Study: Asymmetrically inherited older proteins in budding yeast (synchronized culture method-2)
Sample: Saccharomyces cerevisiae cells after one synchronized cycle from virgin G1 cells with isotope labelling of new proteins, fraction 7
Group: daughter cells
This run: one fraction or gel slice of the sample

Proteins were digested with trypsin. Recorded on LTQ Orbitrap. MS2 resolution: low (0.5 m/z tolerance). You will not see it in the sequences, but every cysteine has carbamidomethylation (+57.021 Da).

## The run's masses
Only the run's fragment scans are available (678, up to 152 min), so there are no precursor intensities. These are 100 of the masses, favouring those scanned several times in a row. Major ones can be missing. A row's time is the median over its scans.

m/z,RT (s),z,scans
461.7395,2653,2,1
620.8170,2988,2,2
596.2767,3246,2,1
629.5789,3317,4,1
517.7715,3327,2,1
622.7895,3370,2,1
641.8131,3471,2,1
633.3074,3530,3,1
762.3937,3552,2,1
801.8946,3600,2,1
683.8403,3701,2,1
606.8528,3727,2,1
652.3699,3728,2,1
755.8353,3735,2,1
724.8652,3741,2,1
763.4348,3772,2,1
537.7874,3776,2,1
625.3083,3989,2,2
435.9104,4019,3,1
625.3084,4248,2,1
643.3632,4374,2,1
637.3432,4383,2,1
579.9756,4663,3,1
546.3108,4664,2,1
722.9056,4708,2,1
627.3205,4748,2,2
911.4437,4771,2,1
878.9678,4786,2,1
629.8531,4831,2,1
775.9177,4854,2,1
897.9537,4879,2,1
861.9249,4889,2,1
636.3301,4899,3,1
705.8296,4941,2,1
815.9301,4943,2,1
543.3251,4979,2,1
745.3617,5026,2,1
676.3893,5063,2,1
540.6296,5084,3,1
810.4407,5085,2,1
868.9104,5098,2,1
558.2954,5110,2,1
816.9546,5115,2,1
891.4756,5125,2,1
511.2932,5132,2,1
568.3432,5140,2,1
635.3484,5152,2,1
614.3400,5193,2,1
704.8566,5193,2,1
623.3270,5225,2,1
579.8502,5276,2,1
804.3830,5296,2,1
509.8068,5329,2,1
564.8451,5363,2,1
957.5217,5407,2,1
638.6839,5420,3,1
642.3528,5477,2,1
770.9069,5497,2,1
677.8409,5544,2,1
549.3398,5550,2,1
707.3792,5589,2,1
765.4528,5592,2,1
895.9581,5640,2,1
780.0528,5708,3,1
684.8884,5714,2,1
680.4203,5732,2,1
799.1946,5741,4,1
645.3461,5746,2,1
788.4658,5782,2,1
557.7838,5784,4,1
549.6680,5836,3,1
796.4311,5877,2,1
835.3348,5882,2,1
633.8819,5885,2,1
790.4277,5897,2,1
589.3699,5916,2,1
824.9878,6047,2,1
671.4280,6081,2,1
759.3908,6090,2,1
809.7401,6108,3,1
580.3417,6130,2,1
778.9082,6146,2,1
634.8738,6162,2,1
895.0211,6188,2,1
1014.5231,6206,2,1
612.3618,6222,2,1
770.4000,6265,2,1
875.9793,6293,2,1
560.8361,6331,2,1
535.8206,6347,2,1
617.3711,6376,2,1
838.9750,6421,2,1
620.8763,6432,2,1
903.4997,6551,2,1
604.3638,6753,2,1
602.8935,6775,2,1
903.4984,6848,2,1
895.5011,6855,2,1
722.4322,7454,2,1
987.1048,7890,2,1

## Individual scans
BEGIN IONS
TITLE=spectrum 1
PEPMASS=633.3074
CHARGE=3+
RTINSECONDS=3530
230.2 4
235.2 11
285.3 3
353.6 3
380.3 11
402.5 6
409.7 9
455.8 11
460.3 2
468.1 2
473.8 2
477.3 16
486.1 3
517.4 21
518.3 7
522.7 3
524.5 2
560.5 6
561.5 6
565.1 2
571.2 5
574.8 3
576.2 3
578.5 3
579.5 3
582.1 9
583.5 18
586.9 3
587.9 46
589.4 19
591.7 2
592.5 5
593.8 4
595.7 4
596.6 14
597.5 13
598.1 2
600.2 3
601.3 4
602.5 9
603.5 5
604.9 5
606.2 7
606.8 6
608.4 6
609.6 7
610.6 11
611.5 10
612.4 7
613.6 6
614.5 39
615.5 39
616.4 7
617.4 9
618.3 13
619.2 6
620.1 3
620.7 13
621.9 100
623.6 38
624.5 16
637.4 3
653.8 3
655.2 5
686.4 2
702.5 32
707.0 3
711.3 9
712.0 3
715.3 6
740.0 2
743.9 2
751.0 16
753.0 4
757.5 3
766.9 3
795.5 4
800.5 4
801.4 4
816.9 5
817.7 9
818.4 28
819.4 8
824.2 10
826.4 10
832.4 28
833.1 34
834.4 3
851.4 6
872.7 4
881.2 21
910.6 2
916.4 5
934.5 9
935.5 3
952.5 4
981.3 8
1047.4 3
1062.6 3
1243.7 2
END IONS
Top hit: HPYAWPVTKPEDTKDN
Est. probability: 99%
Source protein: Glucose-6-phosphate 1-dehydrogenase (ZWF1, P11412)
Explained peaks: 621.9 y11 2+ | 587.9 y15 3+ | 702.5 b12-H2O 2+ | 832.4 y14 2+ | 818.4 y7 | 881.2 y15 2+ | 589.4 b10 2+ or b15 3+ | 751.0 y13 2+ | 477.3 y4 | 235.2 b2 | 380.3 b3-H2O | 934.5 b8-H2O | 711.3 b12 2+ | 819.4 y7 13C | 851.4 b7 | 655.2 b5 | 952.5 b8 | 1047.4 y9 | 935.5 b8-H2O 13C | 1243.7 y11 | 473.8 y8 2+

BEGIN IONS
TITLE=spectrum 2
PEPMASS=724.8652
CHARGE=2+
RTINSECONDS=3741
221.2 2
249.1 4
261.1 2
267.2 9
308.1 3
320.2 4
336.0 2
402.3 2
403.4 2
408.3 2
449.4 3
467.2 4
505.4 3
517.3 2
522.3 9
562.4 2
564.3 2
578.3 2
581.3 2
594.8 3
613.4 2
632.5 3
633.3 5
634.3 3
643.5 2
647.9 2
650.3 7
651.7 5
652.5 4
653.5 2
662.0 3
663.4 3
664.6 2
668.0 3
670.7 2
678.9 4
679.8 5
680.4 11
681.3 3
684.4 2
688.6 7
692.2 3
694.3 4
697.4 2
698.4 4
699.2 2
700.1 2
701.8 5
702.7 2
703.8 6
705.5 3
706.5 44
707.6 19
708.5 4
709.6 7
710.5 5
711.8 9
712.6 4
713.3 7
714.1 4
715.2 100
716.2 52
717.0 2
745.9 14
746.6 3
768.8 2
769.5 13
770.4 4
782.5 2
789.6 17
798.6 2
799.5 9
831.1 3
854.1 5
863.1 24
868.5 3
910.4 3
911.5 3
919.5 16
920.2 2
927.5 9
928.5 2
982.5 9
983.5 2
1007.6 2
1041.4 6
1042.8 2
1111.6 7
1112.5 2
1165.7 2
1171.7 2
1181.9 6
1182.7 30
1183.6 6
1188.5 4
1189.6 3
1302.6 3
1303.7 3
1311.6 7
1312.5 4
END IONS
Top hit: HEAENVLQNFNK[Label:13C(6)]
Est. probability: 99%
Source protein: Protein NRD1 (NRD1, P53617)
Explained peaks: 1182.7 y10 | 769.5 y6 | 680.4 b6 | 982.5 y8 | 267.2 y2 or b2 | 1311.6 y11 | 1111.6 y9 | 1183.6 y10 13C | 320.2 b3-H2O | 467.2 b4 | 1312.5 y11 13C | 770.4 y6 13C | 681.3 b6 13C | 868.5 y7 | 449.4 b4-H2O | 663.4 b6-NH3 | 983.5 y8 13C | 1112.5 y9 13C | 581.3 b5 | 564.3 b5-NH3

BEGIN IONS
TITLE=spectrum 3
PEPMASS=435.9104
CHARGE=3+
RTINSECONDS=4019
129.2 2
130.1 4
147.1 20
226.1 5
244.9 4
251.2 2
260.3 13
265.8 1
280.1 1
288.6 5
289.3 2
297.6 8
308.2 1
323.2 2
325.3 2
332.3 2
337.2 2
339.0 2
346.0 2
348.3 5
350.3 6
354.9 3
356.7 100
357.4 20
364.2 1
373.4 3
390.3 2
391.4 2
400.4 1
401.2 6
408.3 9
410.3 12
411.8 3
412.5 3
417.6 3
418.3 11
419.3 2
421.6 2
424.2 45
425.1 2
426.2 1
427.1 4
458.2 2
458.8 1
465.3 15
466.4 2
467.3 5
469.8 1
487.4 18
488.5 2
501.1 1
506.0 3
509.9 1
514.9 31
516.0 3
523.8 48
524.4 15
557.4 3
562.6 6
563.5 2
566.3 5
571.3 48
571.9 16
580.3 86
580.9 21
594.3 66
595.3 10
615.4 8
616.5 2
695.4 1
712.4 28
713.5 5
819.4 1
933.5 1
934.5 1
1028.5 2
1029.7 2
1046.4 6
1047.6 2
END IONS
Top hit: HLVDEPQNLIK
Est. probability: 99%
Source protein: Albumin (ALB, P02769, Bos taurus), a common contaminant
Explained peaks: 356.7 y6 2+ | 580.3 b10 2+ | 594.3 b5 | 571.3 b10-H2O 2+ | 523.8 b9 2+ | 514.9 b9-H2O 2+ | 712.4 y6 | 147.1 y1 | 487.4 y4 | 465.3 b4 | 260.3 y2 | 410.3 b7 2+ | 595.3 b5 13C | 615.4 y5 | 297.6 b5 2+ | 1046.4 b9 | 350.3 b3 | 401.2 b7-H2O 2+ | 713.5 y6 13C | 467.3 b8 2+ | 288.6 b5-H2O 2+ | 130.1 y1-NH3 | 373.4 y3 | 458.2 b8-H2O 2+ | 251.2 b2 | 488.5 y4 13C | 616.5 y5 13C | 337.2 b6-H2O 2+ | 466.4 b4 13C

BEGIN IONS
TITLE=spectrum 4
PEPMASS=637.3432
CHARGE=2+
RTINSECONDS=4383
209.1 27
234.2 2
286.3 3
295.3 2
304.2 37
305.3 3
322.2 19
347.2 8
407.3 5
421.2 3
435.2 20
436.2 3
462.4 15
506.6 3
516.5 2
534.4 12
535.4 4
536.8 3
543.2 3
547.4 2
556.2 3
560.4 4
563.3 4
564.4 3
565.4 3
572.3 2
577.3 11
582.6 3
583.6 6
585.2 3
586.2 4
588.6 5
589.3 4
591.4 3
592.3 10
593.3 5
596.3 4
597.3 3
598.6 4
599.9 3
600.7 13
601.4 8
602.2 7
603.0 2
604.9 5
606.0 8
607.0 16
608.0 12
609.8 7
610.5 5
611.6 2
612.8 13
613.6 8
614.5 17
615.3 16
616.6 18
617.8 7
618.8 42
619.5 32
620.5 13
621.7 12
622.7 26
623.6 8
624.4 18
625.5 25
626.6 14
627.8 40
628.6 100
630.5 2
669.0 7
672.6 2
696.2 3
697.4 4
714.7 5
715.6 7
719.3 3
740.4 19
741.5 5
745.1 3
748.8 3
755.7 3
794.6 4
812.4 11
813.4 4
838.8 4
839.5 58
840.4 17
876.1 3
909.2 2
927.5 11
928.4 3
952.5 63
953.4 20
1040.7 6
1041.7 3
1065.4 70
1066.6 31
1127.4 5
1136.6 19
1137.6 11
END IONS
Top hit: HALIVYDDLSK
Est. probability: 99%
Source protein: ATP synthase subunit alpha, mitochondrial (ATP1, P07251)
Explained peaks: 628.6 prec-H2O 2+ | 1065.4 y9 | 952.5 y8 | 839.5 y7 | 304.2 b3-H2O | 1066.6 y9 13C | 209.1 b2 | 435.2 b4 | 953.4 y8 13C | 1136.6 y10 | 740.4 y6 | 322.2 b3 | 840.4 y7 13C | 462.4 y4 | 534.4 b5 | 927.5 b8 | 1137.6 y10 13C | 577.3 y5 | 812.4 b7 | 347.2 y3 | 1040.7 b9 | 741.5 y6 13C | 407.3 a4 | 697.4 b6 | 813.4 b7 13C | 535.4 b5 13C | 928.4 b8 13C | 1041.7 b9 13C | 436.2 b4 13C | 234.2 y2

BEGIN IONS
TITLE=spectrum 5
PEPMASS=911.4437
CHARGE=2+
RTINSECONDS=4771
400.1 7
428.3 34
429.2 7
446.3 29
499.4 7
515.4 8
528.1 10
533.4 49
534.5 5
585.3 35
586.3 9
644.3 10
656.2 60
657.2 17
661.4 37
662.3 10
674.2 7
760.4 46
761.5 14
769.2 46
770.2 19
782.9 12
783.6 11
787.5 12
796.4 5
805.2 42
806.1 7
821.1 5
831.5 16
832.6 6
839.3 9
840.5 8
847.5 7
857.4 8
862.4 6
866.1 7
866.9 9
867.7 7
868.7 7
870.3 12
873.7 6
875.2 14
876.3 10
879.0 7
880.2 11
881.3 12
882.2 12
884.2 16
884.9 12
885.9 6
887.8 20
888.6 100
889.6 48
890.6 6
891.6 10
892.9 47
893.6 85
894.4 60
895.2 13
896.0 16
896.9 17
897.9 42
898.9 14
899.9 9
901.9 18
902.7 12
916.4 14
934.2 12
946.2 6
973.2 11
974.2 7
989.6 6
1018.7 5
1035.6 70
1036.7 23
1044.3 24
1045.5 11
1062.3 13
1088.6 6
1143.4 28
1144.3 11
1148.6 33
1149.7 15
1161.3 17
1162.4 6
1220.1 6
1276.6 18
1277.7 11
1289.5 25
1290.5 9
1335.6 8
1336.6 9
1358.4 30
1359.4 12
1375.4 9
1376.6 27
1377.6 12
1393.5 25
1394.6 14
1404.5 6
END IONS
Top hit: EQCQGALFGAVQSPTTK
Est. probability: 99%
Source protein: Homoisocitrate dehydrogenase, mitochondrial (LYS12, P40495)
Explained peaks: 888.6 y9 | 1035.6 y10 | 656.2 b6-H2O | 533.4 y5 | 889.6 y9 13C | 760.4 y7 | 661.4 y6 | 585.3 b5-H2O | 1148.6 y11 | 446.3 y4 | 1376.6 b13 | 1289.5 b12 | 1036.7 y10 13C | 1276.6 y13 | 831.5 y8 | 1149.7 y11 13C | 761.5 y7 13C | 916.4 b8-H2O | 1062.3 b10 | 1377.6 b13 13C | 782.9 y15 2+ | 787.5 b7 | 1277.7 y13 13C | 662.3 y6 13C | 644.3 y6-NH3 | 528.1 b4-H2O | 1290.5 b12 13C | 515.4 y5-H2O | 674.2 b6 | 400.1 b3-H2O | 832.6 y8 13C | 534.5 y5 13C

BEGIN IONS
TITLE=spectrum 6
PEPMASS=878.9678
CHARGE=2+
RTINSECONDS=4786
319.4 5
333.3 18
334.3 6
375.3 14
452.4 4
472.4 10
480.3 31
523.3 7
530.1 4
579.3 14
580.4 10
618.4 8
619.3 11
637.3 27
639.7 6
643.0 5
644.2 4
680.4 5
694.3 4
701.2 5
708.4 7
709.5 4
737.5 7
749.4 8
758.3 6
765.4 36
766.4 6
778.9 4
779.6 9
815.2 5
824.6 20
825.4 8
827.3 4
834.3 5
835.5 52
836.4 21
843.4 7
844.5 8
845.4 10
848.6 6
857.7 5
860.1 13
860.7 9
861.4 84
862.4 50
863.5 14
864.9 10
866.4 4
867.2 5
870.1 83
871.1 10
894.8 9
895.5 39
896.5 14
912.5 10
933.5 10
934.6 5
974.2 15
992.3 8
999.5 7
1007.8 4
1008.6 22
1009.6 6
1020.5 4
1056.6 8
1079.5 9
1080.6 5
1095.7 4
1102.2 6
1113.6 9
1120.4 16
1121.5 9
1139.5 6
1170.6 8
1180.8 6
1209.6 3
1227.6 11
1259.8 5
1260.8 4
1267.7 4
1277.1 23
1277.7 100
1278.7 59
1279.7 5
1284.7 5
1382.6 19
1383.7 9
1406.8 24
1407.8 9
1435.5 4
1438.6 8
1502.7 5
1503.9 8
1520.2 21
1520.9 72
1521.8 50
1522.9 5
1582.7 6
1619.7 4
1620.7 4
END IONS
Top hit: HVNEPTAIASLQDTVR[Label:13C(6)]
Est. probability: 99%
Source protein: Glutamate synthase [NADH] (GLT1, Q12680)
Explained peaks: 1277.7 y12 | 870.1 prec-H2O 2+ | 1520.9 y14 | 1278.7 y12 13C | 1521.8 y14 13C | 895.5 y8 | 480.3 b4 | 1406.8 y13 | 1008.6 y9 | 824.6 y7 | 333.3 b3-H2O | 896.5 y8 13C | 845.4 b8-NH3 | 933.5 b9 | 1407.8 y13 13C | 1079.5 y10 | 749.4 b7 | 1503.9 y14-NH3 | 825.4 y7 13C | 844.5 b8-H2O | 737.5 y6 | 1180.8 y11 | 1009.6 y9 13C | 1502.7 y14-H2O | 934.6 b9 13C | 1080.6 y10 13C | 1259.8 y12-H2O | 1260.8 y12-H2O 13C | 1020.5 b10

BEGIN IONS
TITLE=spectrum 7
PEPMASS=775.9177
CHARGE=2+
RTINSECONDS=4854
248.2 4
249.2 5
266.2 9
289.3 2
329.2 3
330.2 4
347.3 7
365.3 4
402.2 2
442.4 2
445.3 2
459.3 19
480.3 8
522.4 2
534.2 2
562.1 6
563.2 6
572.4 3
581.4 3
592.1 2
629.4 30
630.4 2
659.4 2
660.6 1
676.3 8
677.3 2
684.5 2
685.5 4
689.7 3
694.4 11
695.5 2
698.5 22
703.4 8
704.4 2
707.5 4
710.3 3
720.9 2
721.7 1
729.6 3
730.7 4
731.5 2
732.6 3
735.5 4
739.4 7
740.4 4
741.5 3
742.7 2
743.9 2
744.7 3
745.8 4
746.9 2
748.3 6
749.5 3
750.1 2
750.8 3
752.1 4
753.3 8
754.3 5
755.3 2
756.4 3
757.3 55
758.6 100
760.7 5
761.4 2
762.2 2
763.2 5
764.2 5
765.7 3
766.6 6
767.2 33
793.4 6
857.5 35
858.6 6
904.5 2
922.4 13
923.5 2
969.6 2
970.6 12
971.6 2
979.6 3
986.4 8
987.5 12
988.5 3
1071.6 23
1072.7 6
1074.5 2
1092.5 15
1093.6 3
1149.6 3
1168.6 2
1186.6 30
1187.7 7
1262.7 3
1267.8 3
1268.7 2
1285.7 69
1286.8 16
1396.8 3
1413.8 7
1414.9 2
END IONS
Top hit: HQVDTIVEGIGLNR
Est. probability: 99%
Source protein: Putative mitochondrial cysteine synthase (MCY1, P53206)
Explained peaks: 758.6 y7 | 1285.7 y12 | 857.5 y8 | 767.2 prec-H2O 2+ | 1186.6 y11 | 629.4 y6 | 1071.6 y10 | 698.5 y13-H2O 2+ | 459.3 y4 | 1286.8 y12 13C | 1092.5 b10 | 922.4 b8 | 970.6 y9 | 694.4 b6 | 266.2 b2 | 676.3 b6-H2O | 480.3 b4 | 347.3 b3-H2O | 1413.8 y13 | 1187.7 y11 13C | 793.4 b7 | 1072.7 y10 13C | 858.6 y8 13C | 249.2 b2-NH3 | 365.3 b3 | 248.2 b2-H2O | 979.6 b9 | 581.4 b5 | 1093.6 b10 13C | 572.4 y5 | 1262.7 b12 | 1267.8 y12-H2O | 1149.6 b11 | 1396.8 y13-NH3 | 923.5 b8 13C | 630.4 y6 13C | 1414.9 y13 13C | 971.6 y9 13C | 402.2 y3 | 695.5 b6 13C

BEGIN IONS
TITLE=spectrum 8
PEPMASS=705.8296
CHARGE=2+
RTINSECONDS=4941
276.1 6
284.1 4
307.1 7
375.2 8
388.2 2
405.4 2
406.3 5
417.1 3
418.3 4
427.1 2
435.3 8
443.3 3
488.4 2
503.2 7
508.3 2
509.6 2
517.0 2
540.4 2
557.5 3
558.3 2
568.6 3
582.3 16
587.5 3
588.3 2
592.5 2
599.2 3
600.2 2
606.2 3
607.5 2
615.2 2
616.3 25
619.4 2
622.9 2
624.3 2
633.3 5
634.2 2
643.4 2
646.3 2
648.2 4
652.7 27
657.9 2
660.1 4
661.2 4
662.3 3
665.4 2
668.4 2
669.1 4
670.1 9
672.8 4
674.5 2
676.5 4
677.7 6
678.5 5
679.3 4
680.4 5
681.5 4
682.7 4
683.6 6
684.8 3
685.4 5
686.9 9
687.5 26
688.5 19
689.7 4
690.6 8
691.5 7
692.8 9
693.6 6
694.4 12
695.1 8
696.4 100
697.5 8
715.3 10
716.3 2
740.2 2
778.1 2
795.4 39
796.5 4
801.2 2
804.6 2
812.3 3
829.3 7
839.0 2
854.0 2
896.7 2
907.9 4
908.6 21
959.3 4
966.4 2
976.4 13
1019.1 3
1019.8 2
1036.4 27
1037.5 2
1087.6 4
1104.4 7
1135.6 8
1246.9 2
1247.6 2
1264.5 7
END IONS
Top hit: DCVQLVNFQCK
Est. probability: 99%
Source protein: Proliferating cell nuclear antigen (POL30, P15873)
Explained peaks: 696.4 y5 | 795.4 y6 | 1036.4 y8 | 616.3 b5 | 908.6 y7 | 582.3 y4 | 976.4 b8 | 715.3 b6 | 1135.6 y9 | 435.3 y3 | 697.5 y5 13C | 375.2 b3 | 829.3 b7 | 503.2 b4 | 307.1 y2 | 1264.5 b10 | 1104.4 b9 | 276.1 b2 | 796.5 y6 13C | 418.3 y3-NH3 | 599.2 b5-NH3 | 812.3 b7-NH3 | 1037.5 y8 13C | 716.3 b6 13C

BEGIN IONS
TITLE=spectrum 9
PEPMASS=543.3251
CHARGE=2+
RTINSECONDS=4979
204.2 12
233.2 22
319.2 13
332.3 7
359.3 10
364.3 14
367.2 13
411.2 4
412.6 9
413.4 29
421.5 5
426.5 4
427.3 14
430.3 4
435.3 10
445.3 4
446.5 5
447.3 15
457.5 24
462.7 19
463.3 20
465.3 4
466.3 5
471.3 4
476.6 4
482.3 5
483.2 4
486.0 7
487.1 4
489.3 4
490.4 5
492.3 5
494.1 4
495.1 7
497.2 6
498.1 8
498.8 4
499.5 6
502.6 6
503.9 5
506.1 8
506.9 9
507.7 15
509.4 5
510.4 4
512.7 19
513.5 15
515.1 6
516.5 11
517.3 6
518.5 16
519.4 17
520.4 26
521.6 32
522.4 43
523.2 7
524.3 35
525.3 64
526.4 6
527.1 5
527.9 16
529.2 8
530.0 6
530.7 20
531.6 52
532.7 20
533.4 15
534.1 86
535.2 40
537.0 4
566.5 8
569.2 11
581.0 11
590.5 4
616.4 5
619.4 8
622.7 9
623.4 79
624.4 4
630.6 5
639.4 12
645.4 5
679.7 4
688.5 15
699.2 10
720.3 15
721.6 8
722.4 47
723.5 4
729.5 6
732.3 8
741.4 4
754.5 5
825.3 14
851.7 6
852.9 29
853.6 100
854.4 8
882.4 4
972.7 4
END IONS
Top hit: AIGRIAGKDGK
Est. probability: 90%
Source protein: Pre-rRNA-processing protein PNO1 (PNO1, Q99216)
Explained peaks: 534.1 prec-H2O 2+ | 447.3 y4 | 688.5 y7 | 319.2 y3 | 204.2 y2 | 639.4 b7 | 430.3 y4-NH3 | 882.4 b9

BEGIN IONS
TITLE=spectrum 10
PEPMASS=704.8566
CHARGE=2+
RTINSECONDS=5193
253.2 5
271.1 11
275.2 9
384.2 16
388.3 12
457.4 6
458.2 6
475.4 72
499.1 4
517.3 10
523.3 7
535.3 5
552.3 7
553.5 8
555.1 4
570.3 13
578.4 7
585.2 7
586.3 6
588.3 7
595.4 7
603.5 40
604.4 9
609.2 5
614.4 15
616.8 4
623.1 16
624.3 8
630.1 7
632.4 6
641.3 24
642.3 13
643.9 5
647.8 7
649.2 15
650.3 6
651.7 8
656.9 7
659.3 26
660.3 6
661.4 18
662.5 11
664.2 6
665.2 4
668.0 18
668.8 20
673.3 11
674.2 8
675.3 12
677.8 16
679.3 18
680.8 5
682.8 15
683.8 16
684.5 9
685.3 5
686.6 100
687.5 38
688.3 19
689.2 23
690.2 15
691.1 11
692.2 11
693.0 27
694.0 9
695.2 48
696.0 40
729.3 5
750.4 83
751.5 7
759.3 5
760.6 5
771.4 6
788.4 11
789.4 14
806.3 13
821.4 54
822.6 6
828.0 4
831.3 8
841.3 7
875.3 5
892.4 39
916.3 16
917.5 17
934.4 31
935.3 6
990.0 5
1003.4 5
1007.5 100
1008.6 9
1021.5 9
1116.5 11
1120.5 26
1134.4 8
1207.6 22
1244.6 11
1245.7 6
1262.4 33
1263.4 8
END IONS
Top hit: NSSIDAAFQSLQK
Est. probability: 99%
Source protein: ATP synthase subunit 5, mitochondrial (ATP5, P09457)
Explained peaks: 1007.5 y9 | 750.4 y6 | 475.4 y4 | 821.4 y7 | 603.5 y5 | 892.4 y8 | 934.4 b9 | 659.3 b7 | 1120.5 y10 | 641.3 b7-H2O | 1207.6 y11 | 916.3 b9-H2O | 384.2 b4-H2O | 642.3 b7-H2O 13C | 806.3 b8 | 570.3 b6-H2O | 388.3 y3 | 271.1 b3-H2O | 1116.5 b11-H2O | 788.4 b8-H2O | 1244.6 b12-H2O | 517.3 b5 | 275.2 y2 | 1021.5 b10 | 1008.6 y9 13C | 1134.4 b11 | 588.3 b6 | 647.8 y12 2+ | 585.2 y5-H2O | 751.5 y6 13C | 660.3 b7 13C | 458.2 y4-NH3 | 935.3 b9 13C | 822.6 y7 13C | 1003.4 b10-H2O | 499.1 b5-H2O

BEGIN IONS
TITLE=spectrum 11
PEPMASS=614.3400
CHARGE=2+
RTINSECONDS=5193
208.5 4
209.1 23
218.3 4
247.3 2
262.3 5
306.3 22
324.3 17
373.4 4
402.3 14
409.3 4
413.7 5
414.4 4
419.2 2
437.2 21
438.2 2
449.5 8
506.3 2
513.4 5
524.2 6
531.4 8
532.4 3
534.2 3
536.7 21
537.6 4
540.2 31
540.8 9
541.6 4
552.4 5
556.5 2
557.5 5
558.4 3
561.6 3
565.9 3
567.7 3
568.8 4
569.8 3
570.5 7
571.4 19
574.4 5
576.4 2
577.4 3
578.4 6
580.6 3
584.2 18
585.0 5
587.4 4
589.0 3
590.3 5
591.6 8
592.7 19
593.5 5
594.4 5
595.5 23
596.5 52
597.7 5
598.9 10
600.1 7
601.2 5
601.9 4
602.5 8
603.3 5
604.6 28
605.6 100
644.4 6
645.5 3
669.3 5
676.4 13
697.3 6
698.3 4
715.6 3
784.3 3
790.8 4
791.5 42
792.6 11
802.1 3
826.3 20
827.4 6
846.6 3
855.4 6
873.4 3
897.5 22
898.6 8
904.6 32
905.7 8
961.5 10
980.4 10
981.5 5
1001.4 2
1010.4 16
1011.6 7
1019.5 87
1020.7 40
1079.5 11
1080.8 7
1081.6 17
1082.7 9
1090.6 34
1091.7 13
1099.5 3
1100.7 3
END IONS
Top hit: HADIFIEALAK
Est. probability: 99%
Source protein: 4-aminobutyrate aminotransferase (UGA1, P17649)
Explained peaks: 605.6 prec-H2O 2+ | 1019.5 y9 | 791.5 y7 | 1020.7 y9 13C | 1090.6 y10 | 904.6 y8 | 209.1 b2 | 306.3 b3-H2O | 897.5 b8 | 437.2 b4 | 826.3 b7 | 584.2 b5 | 324.3 b3 | 1081.6 b10 | 1010.4 b9 | 402.3 y4 | 1091.7 y10 13C | 792.6 y7 13C | 1082.7 b10 13C | 905.7 y8 13C | 449.5 b8 2+ | 898.6 b8 13C | 531.4 y5 | 1011.6 b9 13C | 827.4 b7 13C | 697.3 b6 | 644.4 y6 | 585.0 b5 13C | 409.3 a4 | 645.5 y6 13C | 532.4 y5 13C | 419.2 b4-H2O | 438.2 b4 13C

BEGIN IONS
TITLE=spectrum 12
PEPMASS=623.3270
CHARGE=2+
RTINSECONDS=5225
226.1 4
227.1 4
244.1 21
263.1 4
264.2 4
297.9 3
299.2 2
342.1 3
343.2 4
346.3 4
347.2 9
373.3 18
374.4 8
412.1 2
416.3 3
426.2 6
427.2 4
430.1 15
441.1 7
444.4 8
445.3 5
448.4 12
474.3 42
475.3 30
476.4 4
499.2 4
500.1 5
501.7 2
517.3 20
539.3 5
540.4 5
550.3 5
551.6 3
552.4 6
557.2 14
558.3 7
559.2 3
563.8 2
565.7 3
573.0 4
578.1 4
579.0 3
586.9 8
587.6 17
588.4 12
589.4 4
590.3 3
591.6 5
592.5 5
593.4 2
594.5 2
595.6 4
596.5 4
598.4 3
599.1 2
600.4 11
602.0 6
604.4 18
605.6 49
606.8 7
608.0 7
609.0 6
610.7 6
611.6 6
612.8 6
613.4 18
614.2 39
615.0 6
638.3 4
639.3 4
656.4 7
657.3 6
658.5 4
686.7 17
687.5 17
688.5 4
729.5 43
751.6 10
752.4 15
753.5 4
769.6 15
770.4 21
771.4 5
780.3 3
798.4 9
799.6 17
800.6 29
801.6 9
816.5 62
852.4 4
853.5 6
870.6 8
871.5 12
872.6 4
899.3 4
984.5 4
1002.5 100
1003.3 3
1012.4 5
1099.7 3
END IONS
Top hit: DQWSPALTLSK
Est. probability: 99%
Source protein: Ubiquitin-conjugating enzyme E2 4 (UBC4, P15731) (or a close relative)
Explained peaks: 1002.5 y9 | 816.5 y8 | 729.5 y7 | 244.1 b2 | 517.3 b4 | 430.1 b3 | 448.4 y4 | 798.4 b7 | 347.2 y3 | 500.1 b4-NH3 | 227.1 b2-NH3 | 499.2 b4-H2O | 226.1 b2-H2O | 899.3 b8 | 1099.7 b10 | 780.3 b7-H2O | 412.1 b3-H2O

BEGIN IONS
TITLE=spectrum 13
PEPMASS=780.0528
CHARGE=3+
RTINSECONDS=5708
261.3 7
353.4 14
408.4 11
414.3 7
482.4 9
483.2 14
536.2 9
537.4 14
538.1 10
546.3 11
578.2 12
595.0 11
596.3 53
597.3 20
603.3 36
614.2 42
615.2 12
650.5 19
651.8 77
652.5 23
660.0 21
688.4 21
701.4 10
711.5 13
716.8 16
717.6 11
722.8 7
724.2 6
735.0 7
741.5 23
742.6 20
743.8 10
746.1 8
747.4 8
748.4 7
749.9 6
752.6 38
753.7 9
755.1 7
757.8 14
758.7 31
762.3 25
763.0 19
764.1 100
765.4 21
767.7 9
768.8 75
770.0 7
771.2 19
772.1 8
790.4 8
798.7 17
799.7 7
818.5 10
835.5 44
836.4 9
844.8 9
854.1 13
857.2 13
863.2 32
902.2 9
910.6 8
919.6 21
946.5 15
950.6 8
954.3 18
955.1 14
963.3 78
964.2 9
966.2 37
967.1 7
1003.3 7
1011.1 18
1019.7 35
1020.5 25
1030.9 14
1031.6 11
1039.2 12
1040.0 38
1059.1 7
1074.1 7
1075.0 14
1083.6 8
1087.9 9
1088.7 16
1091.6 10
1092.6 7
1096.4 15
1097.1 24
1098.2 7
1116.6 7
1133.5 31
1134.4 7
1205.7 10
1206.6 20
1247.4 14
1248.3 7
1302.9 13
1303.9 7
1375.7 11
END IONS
Top hit: TAQLSLQDYLNQQANNQFNK
Est. probability: 99%
Source protein: Suppressor protein STM1 (STM1, P39015)
Explained peaks: 764.1 y6 | 963.3 y8 | 596.3 b6-H2O | 835.5 y7 | 614.2 b6 | 752.6 b13 2+ | 966.2 b17 2+ | 603.3 y10 2+ | 1019.7 y17 2+ | 863.2 y14 2+ | 1133.5 b10 | 1020.5 b9 | 741.5 y12 2+ | 660.0 y11 2+ | 919.6 y15 2+ | 688.4 b12 2+ | 597.3 b6-H2O 13C | 798.7 y13 2+ | 1096.4 b19 2+ | 1247.4 b11 | 483.2 b5-H2O | 857.2 b8 | 615.2 b6 13C | 1375.7 b12 | 546.3 y9 2+ | 844.8 b15 2+ | 536.2 y4 | 836.4 y7 13C | 482.4 y8 2+ | 964.2 y8 13C | 1083.6 y18 2+ | 1134.4 b10 13C | 1248.3 b11 13C | 261.3 y2 | 414.3 b4 | 1003.3 b9-NH3 | 724.2 b7-H2O

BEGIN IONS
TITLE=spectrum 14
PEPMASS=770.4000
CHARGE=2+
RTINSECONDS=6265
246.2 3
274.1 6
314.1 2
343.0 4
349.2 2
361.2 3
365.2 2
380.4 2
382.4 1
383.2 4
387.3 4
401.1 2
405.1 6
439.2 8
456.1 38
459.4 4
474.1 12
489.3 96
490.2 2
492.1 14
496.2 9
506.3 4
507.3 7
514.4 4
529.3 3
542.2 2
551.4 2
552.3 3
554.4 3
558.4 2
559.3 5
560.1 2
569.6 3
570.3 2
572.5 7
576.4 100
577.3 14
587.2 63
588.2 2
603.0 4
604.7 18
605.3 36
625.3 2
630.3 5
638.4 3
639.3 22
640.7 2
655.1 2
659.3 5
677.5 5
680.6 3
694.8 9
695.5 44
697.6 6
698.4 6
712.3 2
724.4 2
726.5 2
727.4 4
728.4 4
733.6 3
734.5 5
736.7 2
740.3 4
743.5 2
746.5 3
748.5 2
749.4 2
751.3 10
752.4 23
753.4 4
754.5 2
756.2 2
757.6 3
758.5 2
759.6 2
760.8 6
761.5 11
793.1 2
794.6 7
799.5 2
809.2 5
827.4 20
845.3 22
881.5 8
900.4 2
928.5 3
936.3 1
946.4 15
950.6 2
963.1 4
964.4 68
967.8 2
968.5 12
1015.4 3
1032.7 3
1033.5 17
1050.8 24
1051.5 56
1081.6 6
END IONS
Top hit: DFPVISSVLSPCGR[Label:13C(6)]
Est. probability: 30%
Source protein: Eukaryotic translation initiation factor 2A (YGR054W, P53235), if the peptide is right
Explained peaks: 695.5 y6 | 845.3 b8 | 639.3 y12 2+ | 827.4 b8-H2O | 968.5 y9 | 761.5 prec-H2O 2+ | 881.5 y8 | 794.6 y7 | 572.5 b5 | 1081.6 y10 | 677.5 y6-H2O | 659.3 b6 | 459.4 b4 | 746.5 b7 | 554.4 b5-H2O | 950.6 y9-H2O

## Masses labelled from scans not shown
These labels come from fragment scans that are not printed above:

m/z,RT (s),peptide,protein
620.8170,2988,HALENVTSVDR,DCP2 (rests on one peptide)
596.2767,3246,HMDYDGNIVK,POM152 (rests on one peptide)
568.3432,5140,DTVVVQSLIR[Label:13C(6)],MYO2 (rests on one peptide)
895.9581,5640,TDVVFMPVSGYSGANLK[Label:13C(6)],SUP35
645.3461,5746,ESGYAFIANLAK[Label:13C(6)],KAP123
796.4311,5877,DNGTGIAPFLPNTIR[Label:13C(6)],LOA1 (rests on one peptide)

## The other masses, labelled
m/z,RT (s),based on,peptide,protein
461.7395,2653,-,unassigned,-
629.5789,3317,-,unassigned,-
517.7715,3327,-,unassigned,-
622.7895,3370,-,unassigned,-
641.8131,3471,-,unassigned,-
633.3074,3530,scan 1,HPYAWPVTKPEDTKDN,ZWF1
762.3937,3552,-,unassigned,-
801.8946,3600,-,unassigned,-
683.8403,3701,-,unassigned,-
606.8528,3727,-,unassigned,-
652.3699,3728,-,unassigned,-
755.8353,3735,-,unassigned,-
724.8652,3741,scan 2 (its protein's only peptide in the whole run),HEAENVLQNFNK[Label:13C(6)],NRD1 (rests on one peptide)
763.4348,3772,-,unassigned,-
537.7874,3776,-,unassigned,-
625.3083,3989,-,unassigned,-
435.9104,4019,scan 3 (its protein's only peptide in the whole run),HLVDEPQNLIK,"ALB of Bos taurus, a contaminant (rests on one peptide)"
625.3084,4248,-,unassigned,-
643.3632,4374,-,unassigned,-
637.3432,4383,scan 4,HALIVYDDLSK,ATP1
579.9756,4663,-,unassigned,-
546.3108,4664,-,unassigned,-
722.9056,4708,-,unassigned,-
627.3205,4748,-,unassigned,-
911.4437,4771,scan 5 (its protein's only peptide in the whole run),EQCQGALFGAVQSPTTK,LYS12 (rests on one peptide)
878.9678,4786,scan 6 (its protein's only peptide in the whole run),HVNEPTAIASLQDTVR[Label:13C(6)],GLT1 (rests on one peptide)
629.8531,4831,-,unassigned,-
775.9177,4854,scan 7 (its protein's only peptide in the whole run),HQVDTIVEGIGLNR,MCY1 (rests on one peptide)
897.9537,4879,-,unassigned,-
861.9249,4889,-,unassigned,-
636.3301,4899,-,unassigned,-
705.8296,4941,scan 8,DCVQLVNFQCK,POL30
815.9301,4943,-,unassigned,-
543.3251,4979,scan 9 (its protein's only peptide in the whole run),AIGRIAGKDGK,PNO1 (rests on one peptide)
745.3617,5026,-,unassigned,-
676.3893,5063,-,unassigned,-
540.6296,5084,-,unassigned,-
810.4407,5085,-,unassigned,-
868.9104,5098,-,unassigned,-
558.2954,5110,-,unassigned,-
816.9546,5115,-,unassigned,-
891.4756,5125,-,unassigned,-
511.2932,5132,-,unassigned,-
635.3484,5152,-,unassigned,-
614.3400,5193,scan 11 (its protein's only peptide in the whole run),HADIFIEALAK,UGA1 (rests on one peptide)
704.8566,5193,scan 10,NSSIDAAFQSLQK,ATP5
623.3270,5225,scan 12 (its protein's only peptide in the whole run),DQWSPALTLSK,UBC4 (or a close relative) (rests on one peptide)
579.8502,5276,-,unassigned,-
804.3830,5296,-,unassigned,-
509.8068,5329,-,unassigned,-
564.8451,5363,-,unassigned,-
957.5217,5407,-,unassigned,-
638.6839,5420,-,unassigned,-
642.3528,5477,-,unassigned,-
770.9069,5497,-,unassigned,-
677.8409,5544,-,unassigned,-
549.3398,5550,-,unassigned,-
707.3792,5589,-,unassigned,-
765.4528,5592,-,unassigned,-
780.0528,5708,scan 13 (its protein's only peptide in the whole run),TAQLSLQDYLNQQANNQFNK,STM1 (rests on one peptide)
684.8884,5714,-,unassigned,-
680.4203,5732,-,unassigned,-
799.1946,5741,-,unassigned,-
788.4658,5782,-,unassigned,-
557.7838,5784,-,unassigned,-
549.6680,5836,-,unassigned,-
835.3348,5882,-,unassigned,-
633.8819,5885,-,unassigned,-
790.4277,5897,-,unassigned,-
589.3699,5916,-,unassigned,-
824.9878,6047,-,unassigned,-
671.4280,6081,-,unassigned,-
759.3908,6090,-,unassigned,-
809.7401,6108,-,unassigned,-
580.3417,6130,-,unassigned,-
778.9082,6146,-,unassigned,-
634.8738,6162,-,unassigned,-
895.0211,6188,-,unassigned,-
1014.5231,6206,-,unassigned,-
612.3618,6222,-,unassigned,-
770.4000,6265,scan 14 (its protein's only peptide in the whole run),DFPVISSVLSPCGR[Label:13C(6)] (only a guess),"YGR054W, if the peptide is right (rests on one peptide)"
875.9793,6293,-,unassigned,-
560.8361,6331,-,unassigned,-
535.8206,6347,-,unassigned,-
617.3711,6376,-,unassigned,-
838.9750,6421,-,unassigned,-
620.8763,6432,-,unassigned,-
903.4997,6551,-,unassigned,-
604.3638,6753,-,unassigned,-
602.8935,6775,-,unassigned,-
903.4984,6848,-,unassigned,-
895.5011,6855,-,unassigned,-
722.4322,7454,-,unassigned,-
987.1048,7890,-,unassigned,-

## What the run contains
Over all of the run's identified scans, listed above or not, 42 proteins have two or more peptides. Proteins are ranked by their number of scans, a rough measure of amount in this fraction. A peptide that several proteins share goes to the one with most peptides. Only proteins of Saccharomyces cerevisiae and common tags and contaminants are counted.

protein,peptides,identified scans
"Pyruvate decarboxylase isozyme 1 (PDC1, P06169)",3,7
"ATP-dependent 6-phosphofructokinase subunit alpha (PFK1, P16861)",4,6
"ATP synthase subunit alpha, mitochondrial (ATP1, P07251)",3,6
"Phosphoglycerate kinase (PGK1, P00560)",3,6
"ATP-dependent molecular chaperone HSC82 (HSC82, P15108) (or a close relative)",3,5
"Multifunctional protein URA2 (URA2, P07259)",4,4
"Ketol-acid reductoisomerase, mitochondrial (ILV5, P06168)",3,4
"Elongation factor 2 (EFT1, P32324)",3,3
"Small COPII coat GTPase SAR1 (SAR1, P20606)",3,3
"Pyruvate kinase 1 (CDC19, P00549)",3,3
"Non-selective voltage-gated ion channel 1 (POR1, P04840)",3,3
"Adenosylhomocysteinase (SAH1, P39954)",3,3
"Eukaryotic peptide chain release factor GTP-binding subunit (SUP35, P05453)",2,3
"ATP synthase subunit 5, mitochondrial (ATP5, P09457)",2,3
"Malate synthase 1 (MLS1, P30952)",2,3
"Glycine dehydrogenase (decarboxylating), mitochondrial (GCV2, P49095)",2,3
"Glucose-6-phosphate 1-dehydrogenase (ZWF1, P11412)",2,3
"Alcohol dehydrogenase 1 (ADH1, P00330)",2,3
"Glyceraldehyde-3-phosphate dehydrogenase 3 (TDH3, P00359) (or a close relative)",2,3
"Large ribosomal subunit protein uL14A (RPL23A, P0CX41)",2,3
"Elongation factor 1-alpha (TEF1, P02994)",2,2
"3-isopropylmalate dehydratase (LEU1, P07264)",2,2
"Fatty acid synthase subunit alpha (FAS2, P19097)",2,2
"Heat shock protein SSA1 (SSA1, P10591) (or a close relative)",2,2
"Midasin (MDN1, Q12019)",2,2
"S-adenosylmethionine synthase 2 (SAM2, P19358) (or a close relative)",2,2
"Histidine--tRNA ligase, mitochondrial (HTS1, P07263)",2,2
"Chorismate synthase ARO2 (ARO2, P28777)",2,2
"Cytosolic neutral trehalase (NTH1, P32356)",2,2
"ATP-dependent RNA helicase eIF4A (TIF1, P10081)",2,2
"Homocitrate synthase, cytosolic isozyme (LYS20, P48570) (or a close relative)",2,2
"Heat shock protein 104 (HSP104, P31539)",2,2
"Importin subunit beta-4 (KAP123, P40069)",2,2
"Hexokinase-1 (HXK1, P04806)",2,2
"Adenosine kinase (ADO1, P47143)",2,2
"Proliferating cell nuclear antigen (POL30, P15873)",2,2
"Large ribosomal subunit protein uL11A (RPL12A, P0CX53)",2,2
"Exportin-1 (CRM1, P30822)",2,2
"Mannose-1-phosphate guanyltransferase (PSA1, P41940)",2,2
"Import motor subunit, mitochondrial (SSC1, P0CS90)",2,2
"ATP synthase subunit beta, mitochondrial (ATP2, P00830)",2,2
"Cytochrome b-c1 complex subunit 1, mitochondrial (COR1, P07256)",2,2